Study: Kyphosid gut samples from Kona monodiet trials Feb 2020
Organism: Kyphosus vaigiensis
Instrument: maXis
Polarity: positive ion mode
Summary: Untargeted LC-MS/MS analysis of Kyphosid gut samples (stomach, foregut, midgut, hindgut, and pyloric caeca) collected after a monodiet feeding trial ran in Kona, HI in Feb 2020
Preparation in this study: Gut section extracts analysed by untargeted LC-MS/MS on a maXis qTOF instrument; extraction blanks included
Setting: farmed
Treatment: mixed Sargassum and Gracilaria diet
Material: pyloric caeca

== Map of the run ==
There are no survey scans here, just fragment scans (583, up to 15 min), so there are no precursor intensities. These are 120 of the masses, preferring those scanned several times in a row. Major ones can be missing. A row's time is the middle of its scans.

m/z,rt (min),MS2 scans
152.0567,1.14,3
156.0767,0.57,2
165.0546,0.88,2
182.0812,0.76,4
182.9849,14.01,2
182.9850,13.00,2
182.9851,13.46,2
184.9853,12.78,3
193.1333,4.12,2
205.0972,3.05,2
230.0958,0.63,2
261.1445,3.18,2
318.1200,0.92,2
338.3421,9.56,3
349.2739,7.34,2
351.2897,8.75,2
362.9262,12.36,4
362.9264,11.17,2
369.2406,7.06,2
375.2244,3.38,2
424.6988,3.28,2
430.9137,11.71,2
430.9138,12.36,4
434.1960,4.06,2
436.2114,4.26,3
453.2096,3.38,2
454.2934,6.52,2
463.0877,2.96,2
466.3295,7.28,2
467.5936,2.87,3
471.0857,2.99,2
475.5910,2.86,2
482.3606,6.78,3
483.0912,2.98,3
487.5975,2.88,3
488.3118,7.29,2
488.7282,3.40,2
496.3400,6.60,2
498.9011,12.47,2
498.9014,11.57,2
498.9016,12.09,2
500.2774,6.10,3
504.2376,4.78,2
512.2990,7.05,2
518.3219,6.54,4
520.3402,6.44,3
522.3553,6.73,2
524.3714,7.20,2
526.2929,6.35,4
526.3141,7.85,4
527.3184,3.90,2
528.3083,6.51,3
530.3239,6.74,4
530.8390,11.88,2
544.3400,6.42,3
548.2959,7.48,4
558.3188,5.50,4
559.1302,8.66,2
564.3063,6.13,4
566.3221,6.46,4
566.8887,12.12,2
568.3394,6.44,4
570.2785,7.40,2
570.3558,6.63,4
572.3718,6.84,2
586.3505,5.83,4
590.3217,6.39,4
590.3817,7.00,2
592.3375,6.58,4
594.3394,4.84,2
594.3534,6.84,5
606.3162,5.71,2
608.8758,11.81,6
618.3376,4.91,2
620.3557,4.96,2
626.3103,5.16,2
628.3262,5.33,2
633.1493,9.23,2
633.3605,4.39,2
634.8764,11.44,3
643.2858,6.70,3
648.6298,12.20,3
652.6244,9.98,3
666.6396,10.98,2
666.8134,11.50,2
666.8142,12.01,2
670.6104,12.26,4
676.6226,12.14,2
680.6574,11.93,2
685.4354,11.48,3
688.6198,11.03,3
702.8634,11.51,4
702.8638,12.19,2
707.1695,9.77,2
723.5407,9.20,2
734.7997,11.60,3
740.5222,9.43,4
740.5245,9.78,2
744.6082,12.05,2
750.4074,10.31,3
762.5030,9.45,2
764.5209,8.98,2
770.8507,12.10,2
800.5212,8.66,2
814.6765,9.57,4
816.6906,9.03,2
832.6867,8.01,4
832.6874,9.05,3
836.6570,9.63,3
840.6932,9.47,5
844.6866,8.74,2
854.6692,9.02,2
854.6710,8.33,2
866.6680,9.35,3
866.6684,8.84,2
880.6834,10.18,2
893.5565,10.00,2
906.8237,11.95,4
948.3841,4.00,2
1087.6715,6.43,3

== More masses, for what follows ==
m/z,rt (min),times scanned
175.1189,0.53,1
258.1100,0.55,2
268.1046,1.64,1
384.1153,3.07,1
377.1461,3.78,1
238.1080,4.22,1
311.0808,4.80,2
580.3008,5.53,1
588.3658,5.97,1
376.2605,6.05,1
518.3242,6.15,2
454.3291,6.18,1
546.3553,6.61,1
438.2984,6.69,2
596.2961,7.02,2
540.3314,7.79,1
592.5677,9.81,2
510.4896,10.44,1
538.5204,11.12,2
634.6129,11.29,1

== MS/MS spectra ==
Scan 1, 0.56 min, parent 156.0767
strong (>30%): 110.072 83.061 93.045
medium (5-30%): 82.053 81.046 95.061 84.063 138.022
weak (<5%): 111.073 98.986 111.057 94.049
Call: histidine, C6H9N3O2, [M+H]+, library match (level 2). SMILES NC(Cc1cnc[nH]1)C(=O)O. (Organic acids and derivatives / Carboxylic acids and derivatives).
Peak assignments:
- 81.046 C4H5N2+ (*Cc1cnc[nH]1)
- 83.061 C4H7N2+ (*Cc1cnc[nH]1)
- 93.045 C5H5N2+ (CH5NO2 lost)
- 95.061 C5H7N2+ (CH3NO2 lost)
- 110.072 C5H8N3+ histidine immonium

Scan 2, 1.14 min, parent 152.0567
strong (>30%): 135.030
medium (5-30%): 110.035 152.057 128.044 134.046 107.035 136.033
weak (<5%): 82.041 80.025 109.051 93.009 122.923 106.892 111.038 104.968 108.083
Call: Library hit: guanine; C5H5N5O; [M+H]+; Nc1nc(=O)c2[nH]cnc2[nH]1. Alternative with the same formula: Isoguanine (Nc1nc(=O)[nH]c2nc[nH]c12). (Imidazopyrimidines).
Peak assignments:
- 109.051 C4H5N4+ (HNCO lost)
- 110.035 C4H4N3O+ (CH2N2 lost)
- 134.046 C5H4N5+ (H2O lost)
- 135.030 C5H3N4O+ (NH3 lost)
- 152.057 precursor

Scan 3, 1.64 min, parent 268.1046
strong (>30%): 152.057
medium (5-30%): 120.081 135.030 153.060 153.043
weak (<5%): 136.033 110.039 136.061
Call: Level 2: 2'-Deoxyguanosine | C10H13N5O4 | [M+H]+ | Nc1nc(=O)c2ncn(C3CC(O)C(CO)O3)c2[nH]1. Compound class: Nucleosides, nucleotides, and analogues / Purine nucleosides.
Peak assignments:
- 135.030 C5H3N4O+
- 152.057 C5H6N5O+ protonated guanine

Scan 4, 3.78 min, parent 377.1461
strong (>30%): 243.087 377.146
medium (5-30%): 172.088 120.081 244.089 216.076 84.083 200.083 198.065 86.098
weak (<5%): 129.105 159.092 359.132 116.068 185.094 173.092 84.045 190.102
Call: Best structure, with high confidence: Riboflavin, Cc1cc2nc3c(=O)[nH]c(=O)nc-3n(CC(O)C(O)C(O)CO)c2cc1C (C17H20N4O6, [M+H]+). Confidence 0.92. Likely class: Pteridines and derivatives.
Peak assignments:
- 120.081 C8H10N+
- 159.092 C10H11N2+
- 172.088 C10H10N3+
- 216.076 C11H10N3O2+
- 377.146 precursor
Structure candidates for C17H20N4O6 [M+H]+, most likely first:
- Riboflavin, Cc1cc2nc3c(=O)[nH]c(=O)nc-3n(CC(O)C(O)C(O)CO)c2cc1C 92%
- none of these 8%

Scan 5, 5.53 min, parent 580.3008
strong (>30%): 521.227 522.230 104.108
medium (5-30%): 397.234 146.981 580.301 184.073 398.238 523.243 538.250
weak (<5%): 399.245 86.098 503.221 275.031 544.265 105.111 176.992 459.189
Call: A weak lead: LPC 20:5;O, C28H48NO8P, [M+Na]+. Confidence 0.53.
Peak assignments:
- 104.108 C5H14NO+
- 146.981 C2H5NaO4P+
- 521.227 C25H39NaO8P+ (C3H9N lost)
- 523.243 C25H41NaO8P+ (C3H7N lost)
- 580.301 precursor

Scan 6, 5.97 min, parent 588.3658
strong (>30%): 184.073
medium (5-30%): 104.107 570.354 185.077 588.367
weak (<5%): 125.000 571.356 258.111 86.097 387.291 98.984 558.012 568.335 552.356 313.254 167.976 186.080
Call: [M+H]+ of PC 22:3, C30H54NO8P. Confidence 0.92.
Peak assignments:
- 104.107 C5H14NO+
- 125.000 C2H6O4P+
- 184.073 C5H15NO4P+
- 570.354 C30H53NO7P+ (H2O lost)
- 588.367 precursor

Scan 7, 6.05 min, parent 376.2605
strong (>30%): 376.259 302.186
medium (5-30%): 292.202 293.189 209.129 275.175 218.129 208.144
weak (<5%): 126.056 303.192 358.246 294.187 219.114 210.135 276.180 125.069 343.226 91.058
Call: [M+H]+ of C21H33N3O3, probably CC(C)(C)C(=O)Nc1cc(NC(=O)C(C)(C)C)cc(NC(=O)C(C)(C)C)c1. Confidence 0.70. Likely class: Benzene and substituted derivatives.
Peak assignments:
- 126.056 C6H8NO2+
- 208.144 C11H18N3O+
- 209.129 C11H17N2O2+
- 218.129 C12H16N3O+
- 219.114 C12H15N2O2+
- 275.175 C16H23N2O2+ (*c1cc(NC(=O)C(C)(C)C)cc(NC(=O)C(C)(C)C)c1)
- 292.202 C16H26N3O2+ (*Nc1cc(NC(=O)C(C)(C)C)cc(NC(=O)C(C)(C)C)c1)
- 293.189 C19H23N3+•
- 302.186 C17H24N3O2+ (C4H10O lost)
- 376.259 precursor
Structure candidates for C21H33N3O3 [M+H]+, most likely first:
- CC(C)(C)C(=O)Nc1cc(NC(=O)C(C)(C)C)cc(NC(=O)C(C)(C)C)c1 70%
- none of these 30%

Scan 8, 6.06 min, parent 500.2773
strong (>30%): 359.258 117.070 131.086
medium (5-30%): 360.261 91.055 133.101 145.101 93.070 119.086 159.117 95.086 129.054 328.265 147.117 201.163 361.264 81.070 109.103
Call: Level 3: LPE 20:5 | C25H42NO7P | [M+H]+. Double-bond position and branching are not determined.
Peak assignments:
- 81.070 C6H9+
- 91.055 C7H7+
- 93.070 C7H9+
- 95.086 C7H11+
- 117.070 C9H9+
- 119.086 C9H11+
- 129.054 C6H9O3+
- 131.086 C10H11+
- 133.101 C10H13+
- 145.101 C11H13+
- 147.117 C11H15+
- 159.117 C12H15+
- 359.258 C23H35O3+

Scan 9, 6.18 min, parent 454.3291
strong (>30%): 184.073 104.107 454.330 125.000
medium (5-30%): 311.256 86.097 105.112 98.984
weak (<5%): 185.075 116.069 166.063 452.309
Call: Likely the lipid LPC O-14:0 (C22H48NO6P, [M+H]+). Confidence 0.80.
Peak assignments:
- 86.097 C5H12N+
- 98.984 H4O4P+
- 104.107 C5H14NO+
- 125.000 C2H6O4P+
- 184.073 C5H15NO4P+
- 454.330 precursor

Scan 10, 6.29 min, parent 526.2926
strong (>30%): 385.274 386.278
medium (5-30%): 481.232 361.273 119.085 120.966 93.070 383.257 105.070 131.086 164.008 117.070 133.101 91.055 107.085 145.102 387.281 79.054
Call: Fragments are those of a lysophosphatidylethanolamine. Mass fits LPE 22:6, C27H44NO7P, as [M+H]+.
Peak assignments:
- 79.054 C6H7+
- 91.055 C7H7+
- 93.070 C7H9+
- 105.070 C8H9+
- 107.085 C8H11+
- 117.070 C9H9+
- 119.085 C9H11+
- 131.086 C10H11+
- 133.101 C10H13+
- 145.102 C11H13+
- 361.273 C23H37O3+
- 383.257 C25H35O3+
- 385.274 C25H37O3+

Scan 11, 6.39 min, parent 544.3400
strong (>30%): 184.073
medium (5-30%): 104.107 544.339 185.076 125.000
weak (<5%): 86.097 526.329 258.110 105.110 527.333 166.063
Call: Level 3: LPC 20:4 | C28H50NO7P | [M+H]+.
Peak assignments:
- 86.097 C5H12N+
- 104.107 C5H14NO+
- 125.000 C2H6O4P+
- 184.073 C5H15NO4P+
- 544.339 precursor

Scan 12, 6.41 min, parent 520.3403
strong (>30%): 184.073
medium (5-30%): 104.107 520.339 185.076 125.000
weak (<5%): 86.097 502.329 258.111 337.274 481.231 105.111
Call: Fragments are those of a lysophosphatidylcholine. Mass fits LPC 18:2, C26H50NO7P, as [M+H]+.
Peak assignments:
- 86.097 C5H12N+
- 104.107 C5H14NO+
- 125.000 C2H6O4P+
- 184.073 C5H15NO4P+
- 520.339 precursor

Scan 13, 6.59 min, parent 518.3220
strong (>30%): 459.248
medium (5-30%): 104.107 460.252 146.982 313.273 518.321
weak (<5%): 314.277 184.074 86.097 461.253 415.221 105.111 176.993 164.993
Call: Level 3: C24H50NO7P | [M+Na]+ | LPC 16:0 or isomer. Belongs to lysophosphatidylcholine.
Peak assignments:
- 86.097 C5H12N+
- 104.107 C5H14NO+
- 146.982 C2H5NaO4P+
- 176.993 C3H7NaO5P+
- 313.273 C19H37O3+
- 415.221 C19H37NaO6P+
- 459.248 C21H41NaO7P+ (C3H9N lost)
- 518.321 precursor

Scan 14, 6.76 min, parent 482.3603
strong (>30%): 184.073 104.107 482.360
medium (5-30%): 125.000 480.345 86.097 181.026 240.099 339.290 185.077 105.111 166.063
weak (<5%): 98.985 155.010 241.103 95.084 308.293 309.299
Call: Tentative: LPC O-16:0 (C24H52NO6P, [M+H]+). (ether lysophosphatidylcholine).
Peak assignments:
- 86.097 C5H12N+
- 98.985 H4O4P+
- 104.107 C5H14NO+
- 125.000 C2H6O4P+
- 166.063 C5H13NO3P+
- 184.073 C5H15NO4P+
- 482.360 precursor

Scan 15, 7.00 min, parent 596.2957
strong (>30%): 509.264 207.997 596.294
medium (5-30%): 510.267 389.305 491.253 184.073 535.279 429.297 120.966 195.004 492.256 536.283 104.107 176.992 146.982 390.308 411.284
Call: A weak lead: LPS 22:4, C28H48NO9P, [M+Na]+. Confidence 0.57.
Peak assignments:
- 104.107 C5H14NO+
- 146.982 C2H5NaO4P+
- 176.992 C3H7NaO5P+
- 195.004 C3H9NaO6P+
- 207.997 C3H8NNaO6P+
- 389.305 C25H41O3+
- 491.253 C25H41NaO6P+
- 509.264 C25H43NaO7P+ (C3H5NO2 lost)
- 535.279 C27H45NaO7P+ (CH3NO2 lost)
- 596.294 precursor

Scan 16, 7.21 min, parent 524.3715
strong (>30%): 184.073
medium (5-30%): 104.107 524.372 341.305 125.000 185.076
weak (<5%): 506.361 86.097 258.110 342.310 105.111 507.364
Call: LPC 18:0, C26H54NO7P, [M+H]+; lysophosphatidylcholine by its class-specific fragments. Branching and the place of the chain on the backbone are not determined.
Peak assignments:
- 86.097 C5H12N+
- 104.107 C5H14NO+
- 125.000 C2H6O4P+
- 184.073 C5H15NO4P+
- 341.305 C21H41O3+
- 506.361 C26H53NO6P+ (H2O lost)
- 524.372 precursor

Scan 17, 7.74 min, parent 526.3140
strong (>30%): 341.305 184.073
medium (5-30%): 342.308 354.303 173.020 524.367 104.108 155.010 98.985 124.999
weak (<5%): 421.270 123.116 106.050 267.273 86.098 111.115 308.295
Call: A weak lead: LPS 18:0, C24H48NO9P, [M+H]+. This ion alone may not settle the call. Confidence 0.67.
Peak assignments:
- 124.999 C2H6O4P+
- 155.010 C3H8O5P+
- 184.073 C5H15NO4P+
- 341.305 C21H41O3+

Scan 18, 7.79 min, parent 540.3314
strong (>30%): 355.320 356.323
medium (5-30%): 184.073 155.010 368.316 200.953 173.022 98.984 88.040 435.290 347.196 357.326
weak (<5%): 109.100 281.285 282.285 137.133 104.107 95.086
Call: Likely the lipid LPS 19:0 (C25H50NO9P, [M+H]+). Confidence 0.89.
Peak assignments:
- 88.040 C3H6NO2+
- 98.984 H4O4P+
- 109.100 C8H13+
- 155.010 C3H8O5P+
- 173.022 C3H10O6P+
- 184.073 C5H15NO4P+
- 355.320 C22H43O3+
- 368.316 C22H42NO3+

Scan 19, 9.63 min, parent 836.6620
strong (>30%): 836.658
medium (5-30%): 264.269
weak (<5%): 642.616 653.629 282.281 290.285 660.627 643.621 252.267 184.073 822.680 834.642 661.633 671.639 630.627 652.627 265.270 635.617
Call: Likely the lipid HexCer 41:1;O3 (C47H91NO9, [M+Na]+). This ion alone may not settle the call. Confidence 0.86.
Peak assignments:
- 264.269 C18H34N+
- 290.285 C20H36N+
- 642.616 C41H81NNaO2+
- 660.627 C41H83NNaO3+
- 836.658 precursor

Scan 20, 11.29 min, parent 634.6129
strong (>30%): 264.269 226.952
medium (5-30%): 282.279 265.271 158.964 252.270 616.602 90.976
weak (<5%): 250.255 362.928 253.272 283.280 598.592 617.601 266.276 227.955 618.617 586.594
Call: Fragments are those of a ceramide. Mass fits Cer 18:1;O2/23:1, C41H79NO3, as [M+H]+.
Peak assignments:
- 264.269 C18H34N+
- 282.279 C18H36NO+
- 616.602 C41H78NO2+ (H2O lost)

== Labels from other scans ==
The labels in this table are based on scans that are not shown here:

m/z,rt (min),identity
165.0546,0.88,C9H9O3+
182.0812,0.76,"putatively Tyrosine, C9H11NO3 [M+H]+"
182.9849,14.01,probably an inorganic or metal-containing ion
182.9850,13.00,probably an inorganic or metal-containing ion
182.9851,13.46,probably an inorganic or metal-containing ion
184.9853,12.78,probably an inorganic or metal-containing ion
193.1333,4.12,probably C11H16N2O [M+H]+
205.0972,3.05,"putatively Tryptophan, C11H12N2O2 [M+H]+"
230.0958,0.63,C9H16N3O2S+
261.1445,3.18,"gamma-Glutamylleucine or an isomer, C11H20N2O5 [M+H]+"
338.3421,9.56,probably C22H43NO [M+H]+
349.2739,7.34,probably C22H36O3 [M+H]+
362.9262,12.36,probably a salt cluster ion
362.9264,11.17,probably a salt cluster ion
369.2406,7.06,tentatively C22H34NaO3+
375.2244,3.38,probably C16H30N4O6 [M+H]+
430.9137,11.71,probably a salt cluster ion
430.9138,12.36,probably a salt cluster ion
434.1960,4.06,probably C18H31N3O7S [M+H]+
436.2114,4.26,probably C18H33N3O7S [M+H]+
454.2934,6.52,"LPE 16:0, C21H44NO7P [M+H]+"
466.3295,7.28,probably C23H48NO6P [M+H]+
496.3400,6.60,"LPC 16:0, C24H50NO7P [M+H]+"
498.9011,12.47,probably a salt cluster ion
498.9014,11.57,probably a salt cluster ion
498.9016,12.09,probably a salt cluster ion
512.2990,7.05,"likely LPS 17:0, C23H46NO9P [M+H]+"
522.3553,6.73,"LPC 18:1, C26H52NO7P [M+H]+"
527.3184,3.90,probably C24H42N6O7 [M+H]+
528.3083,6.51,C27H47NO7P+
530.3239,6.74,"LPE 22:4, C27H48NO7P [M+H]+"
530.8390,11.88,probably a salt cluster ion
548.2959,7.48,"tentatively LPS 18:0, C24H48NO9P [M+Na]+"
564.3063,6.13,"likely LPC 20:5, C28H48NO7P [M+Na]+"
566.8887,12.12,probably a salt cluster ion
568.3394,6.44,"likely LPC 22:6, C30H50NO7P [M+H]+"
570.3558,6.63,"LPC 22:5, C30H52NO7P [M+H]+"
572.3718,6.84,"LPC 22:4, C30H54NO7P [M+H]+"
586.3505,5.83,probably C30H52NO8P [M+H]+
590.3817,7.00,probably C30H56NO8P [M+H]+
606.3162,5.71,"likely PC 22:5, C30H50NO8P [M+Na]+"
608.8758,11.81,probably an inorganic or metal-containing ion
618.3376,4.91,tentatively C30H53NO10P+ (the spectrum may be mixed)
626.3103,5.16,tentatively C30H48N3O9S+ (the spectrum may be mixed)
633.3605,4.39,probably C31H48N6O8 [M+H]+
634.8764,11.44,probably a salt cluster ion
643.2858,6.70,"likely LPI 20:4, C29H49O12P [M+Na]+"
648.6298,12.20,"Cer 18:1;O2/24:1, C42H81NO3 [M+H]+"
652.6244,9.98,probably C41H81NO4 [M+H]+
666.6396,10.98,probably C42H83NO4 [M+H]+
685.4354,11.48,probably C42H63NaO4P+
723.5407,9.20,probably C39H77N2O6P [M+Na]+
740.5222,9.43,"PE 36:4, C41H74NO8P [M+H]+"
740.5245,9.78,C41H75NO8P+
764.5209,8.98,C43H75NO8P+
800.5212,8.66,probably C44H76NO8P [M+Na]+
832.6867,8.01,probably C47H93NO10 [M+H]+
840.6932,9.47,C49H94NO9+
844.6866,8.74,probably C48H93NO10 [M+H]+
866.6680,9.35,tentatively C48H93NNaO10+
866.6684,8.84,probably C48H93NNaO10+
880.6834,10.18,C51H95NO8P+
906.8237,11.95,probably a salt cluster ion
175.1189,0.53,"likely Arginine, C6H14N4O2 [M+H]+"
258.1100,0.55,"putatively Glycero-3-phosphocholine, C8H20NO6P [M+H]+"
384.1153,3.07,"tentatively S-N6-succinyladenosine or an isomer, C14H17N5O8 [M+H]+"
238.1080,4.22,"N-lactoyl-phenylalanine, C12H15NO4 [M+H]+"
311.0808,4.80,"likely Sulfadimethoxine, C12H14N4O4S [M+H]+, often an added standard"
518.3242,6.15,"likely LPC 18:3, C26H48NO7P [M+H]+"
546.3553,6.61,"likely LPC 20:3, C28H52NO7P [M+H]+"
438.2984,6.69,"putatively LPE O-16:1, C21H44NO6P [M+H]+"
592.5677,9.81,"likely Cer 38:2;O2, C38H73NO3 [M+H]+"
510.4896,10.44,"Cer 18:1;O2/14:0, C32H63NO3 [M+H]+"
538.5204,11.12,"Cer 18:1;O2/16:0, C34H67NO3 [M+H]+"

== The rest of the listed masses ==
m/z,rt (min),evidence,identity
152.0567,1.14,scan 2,"putatively guanine or an isomer, C5H5N5O [M+H]+"
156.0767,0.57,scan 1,"putatively histidine, C6H9N3O2 [M+H]+"
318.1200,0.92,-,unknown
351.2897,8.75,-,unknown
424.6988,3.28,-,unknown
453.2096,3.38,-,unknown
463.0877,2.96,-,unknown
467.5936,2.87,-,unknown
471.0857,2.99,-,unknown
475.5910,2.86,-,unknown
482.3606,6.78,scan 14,"tentatively LPC O-16:0 or an isomer, C24H52NO6P [M+H]+"
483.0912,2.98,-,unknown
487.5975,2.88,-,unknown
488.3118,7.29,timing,probably [M+Na]+ of the molecule that gives 466.3295 (C23H48NO6P)
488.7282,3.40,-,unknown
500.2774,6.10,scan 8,"LPE 20:5, C25H42NO7P [M+H]+"
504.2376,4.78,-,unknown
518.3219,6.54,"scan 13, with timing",probably [M+Na]+ of the molecule that gives 496.3400 (LPC 16:0)
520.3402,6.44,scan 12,"LPC 18:2, C26H50NO7P [M+H]+"
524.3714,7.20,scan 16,"LPC 18:0, C26H54NO7P [M+H]+"
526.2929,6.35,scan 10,"LPE 22:6, C27H44NO7P [M+H]+"
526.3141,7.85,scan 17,"tentatively LPS 18:0, C24H48NO9P [M+H]+"
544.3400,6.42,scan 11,"LPC 20:4, C28H50NO7P [M+H]+"
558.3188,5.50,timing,probably [M+H]+ of the molecule that gives 580.3008 (tentatively LPC 20:5;O)
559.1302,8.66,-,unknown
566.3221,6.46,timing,probably [M+Na]+ of the molecule that gives 544.3400 (LPC 20:4)
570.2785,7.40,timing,probably [M+2Na-H]+ of the molecule that gives 548.2959 (tentatively LPS 18:0)
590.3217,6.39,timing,probably [M+Na]+ of the molecule that gives 568.3394 (likely LPC 22:6)
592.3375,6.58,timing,probably [M+Na]+ of the molecule that gives 570.3558 (LPC 22:5)
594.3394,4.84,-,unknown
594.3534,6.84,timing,probably [M+Na]+ of the molecule that gives 572.3718 (LPC 22:4)
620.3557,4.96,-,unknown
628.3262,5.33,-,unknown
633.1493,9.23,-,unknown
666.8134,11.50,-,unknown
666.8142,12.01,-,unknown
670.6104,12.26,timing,probably [M+Na]+ of the molecule that gives 648.6298 (Cer 18:1;O2/24:1)
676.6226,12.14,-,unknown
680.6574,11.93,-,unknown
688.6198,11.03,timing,probably [M+Na]+ of the molecule that gives 666.6396 (C42H83NO4)
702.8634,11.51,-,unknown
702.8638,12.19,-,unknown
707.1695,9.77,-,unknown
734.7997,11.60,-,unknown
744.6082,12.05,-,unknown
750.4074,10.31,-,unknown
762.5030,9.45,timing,probably [M+Na]+ of the molecule that gives 740.5222 (PE 36:4)
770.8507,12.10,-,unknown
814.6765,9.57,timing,probably [M+H]+ of the molecule that gives 836.6570 (likely HexCer 41:1;O3)
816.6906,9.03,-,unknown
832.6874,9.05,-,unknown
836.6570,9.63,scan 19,"likely HexCer 41:1;O3, C47H91NO9 [M+Na]+"
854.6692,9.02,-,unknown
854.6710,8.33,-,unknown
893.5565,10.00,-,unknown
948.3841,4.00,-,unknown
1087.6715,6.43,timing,probably [2M+H]+ of the molecule that gives 544.3400 (LPC 20:4)
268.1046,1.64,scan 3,"putatively 2'-Deoxyguanosine, C10H13N5O4 [M+H]+"
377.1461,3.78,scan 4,"Riboflavin, C17H20N4O6 [M+H]+"
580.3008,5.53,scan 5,"tentatively LPC 20:5;O, C28H48NO8P [M+Na]+"
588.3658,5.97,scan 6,"PC 22:3, C30H54NO8P [M+H]+"
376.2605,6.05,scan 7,"likely CC(C)(C)C(=O)Nc1cc(NC(=O)C(C)(C)C)cc(NC(=O)C(C)(C)C)c1, C21H33N3O3 [M+H]+, usually a lab contaminant"
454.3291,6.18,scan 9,"likely LPC O-14:0, C22H48NO6P [M+H]+"
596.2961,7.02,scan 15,"tentatively LPS 22:4, C28H48NO9P [M+Na]+"
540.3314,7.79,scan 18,"likely LPS 19:0, C25H50NO9P [M+H]+"
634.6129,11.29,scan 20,"Cer 18:1;O2/23:1, C41H79NO3 [M+H]+"

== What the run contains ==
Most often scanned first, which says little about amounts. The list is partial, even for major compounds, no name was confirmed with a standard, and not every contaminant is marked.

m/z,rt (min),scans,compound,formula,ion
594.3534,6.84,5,LPC 22:4,C30H54NO7P,probably [M+Na]+
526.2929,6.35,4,LPE 22:6,C27H44NO7P,[M+H]+
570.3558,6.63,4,LPC 22:5,C30H52NO7P,[M+H]+
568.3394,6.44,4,likely LPC 22:6,C30H50NO7P,[M+H]+
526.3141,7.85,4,tentatively LPS 18:0,C24H48NO9P,[M+H]+
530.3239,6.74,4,LPE 22:4,C27H48NO7P,[M+H]+
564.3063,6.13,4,likely LPC 20:5,C28H48NO7P,[M+Na]+
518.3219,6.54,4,LPC 16:0,C24H50NO7P,probably [M+Na]+
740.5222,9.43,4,PE 36:4,C41H74NO8P,[M+H]+
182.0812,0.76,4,putatively Tyrosine,C9H11NO3,[M+H]+
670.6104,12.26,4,Cer 18:1;O2/24:1,C42H81NO3,probably [M+Na]+
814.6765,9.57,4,likely HexCer 41:1;O3,C47H91NO9,probably [M+H]+
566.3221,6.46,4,LPC 20:4,C28H50NO7P,probably [M+Na]+
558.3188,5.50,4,tentatively LPC 20:5;O,C28H48NO8P,probably [M+H]+
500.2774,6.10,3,LPE 20:5,C25H42NO7P,[M+H]+
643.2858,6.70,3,likely LPI 20:4,C29H49O12P,[M+Na]+
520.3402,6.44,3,LPC 18:2,C26H50NO7P,[M+H]+
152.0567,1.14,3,putatively guanine or an isomer,C5H5N5O,[M+H]+
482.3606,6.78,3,tentatively LPC O-16:0 or an isomer,C24H52NO6P,[M+H]+
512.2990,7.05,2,likely LPS 17:0,C23H46NO9P,[M+H]+
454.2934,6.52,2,LPE 16:0,C21H44NO7P,[M+H]+
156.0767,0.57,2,putatively histidine,C6H9N3O2,[M+H]+
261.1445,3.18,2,gamma-Glutamylleucine or an isomer,C11H20N2O5,[M+H]+
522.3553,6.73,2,LPC 18:1,C26H52NO7P,[M+H]+
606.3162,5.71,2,likely PC 22:5,C30H50NO8P,[M+Na]+
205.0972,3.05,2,putatively Tryptophan,C11H12N2O2,[M+H]+
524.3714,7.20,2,LPC 18:0,C26H54NO7P,[M+H]+
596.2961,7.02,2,tentatively LPS 22:4,C28H48NO9P,[M+Na]+
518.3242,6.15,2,likely LPC 18:3,C26H48NO7P,[M+H]+
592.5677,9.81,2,likely Cer 38:2;O2,C38H73NO3,[M+H]+
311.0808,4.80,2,"likely Sulfadimethoxine, often an added standard",C12H14N4O4S,[M+H]+
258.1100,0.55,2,putatively Glycero-3-phosphocholine,C8H20NO6P,[M+H]+
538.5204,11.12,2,Cer 18:1;O2/16:0,C34H67NO3,[M+H]+
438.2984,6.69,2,putatively LPE O-16:1,C21H44NO6P,[M+H]+
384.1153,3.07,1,tentatively S-N6-succinyladenosine or an isomer,C14H17N5O8,[M+H]+
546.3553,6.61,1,likely LPC 20:3,C28H52NO7P,[M+H]+
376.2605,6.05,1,"likely CC(C)(C)C(=O)Nc1cc(NC(=O)C(C)(C)C)cc(NC(=O)C(C)(C)C)c1, usually a lab contaminant",C21H33N3O3,[M+H]+
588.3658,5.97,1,PC 22:3,C30H54NO8P,[M+H]+
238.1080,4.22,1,N-lactoyl-phenylalanine,C12H15NO4,[M+H]+
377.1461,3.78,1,Riboflavin,C17H20N4O6,[M+H]+
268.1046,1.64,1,putatively 2'-Deoxyguanosine,C10H13N5O4,[M+H]+
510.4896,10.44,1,Cer 18:1;O2/14:0,C32H63NO3,[M+H]+
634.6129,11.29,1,Cer 18:1;O2/23:1,C41H79NO3,[M+H]+
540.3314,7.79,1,likely LPS 19:0,C25H50NO9P,[M+H]+
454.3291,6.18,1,likely LPC O-14:0,C22H48NO6P,[M+H]+
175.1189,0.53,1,likely Arginine,C6H14N4O2,[M+H]+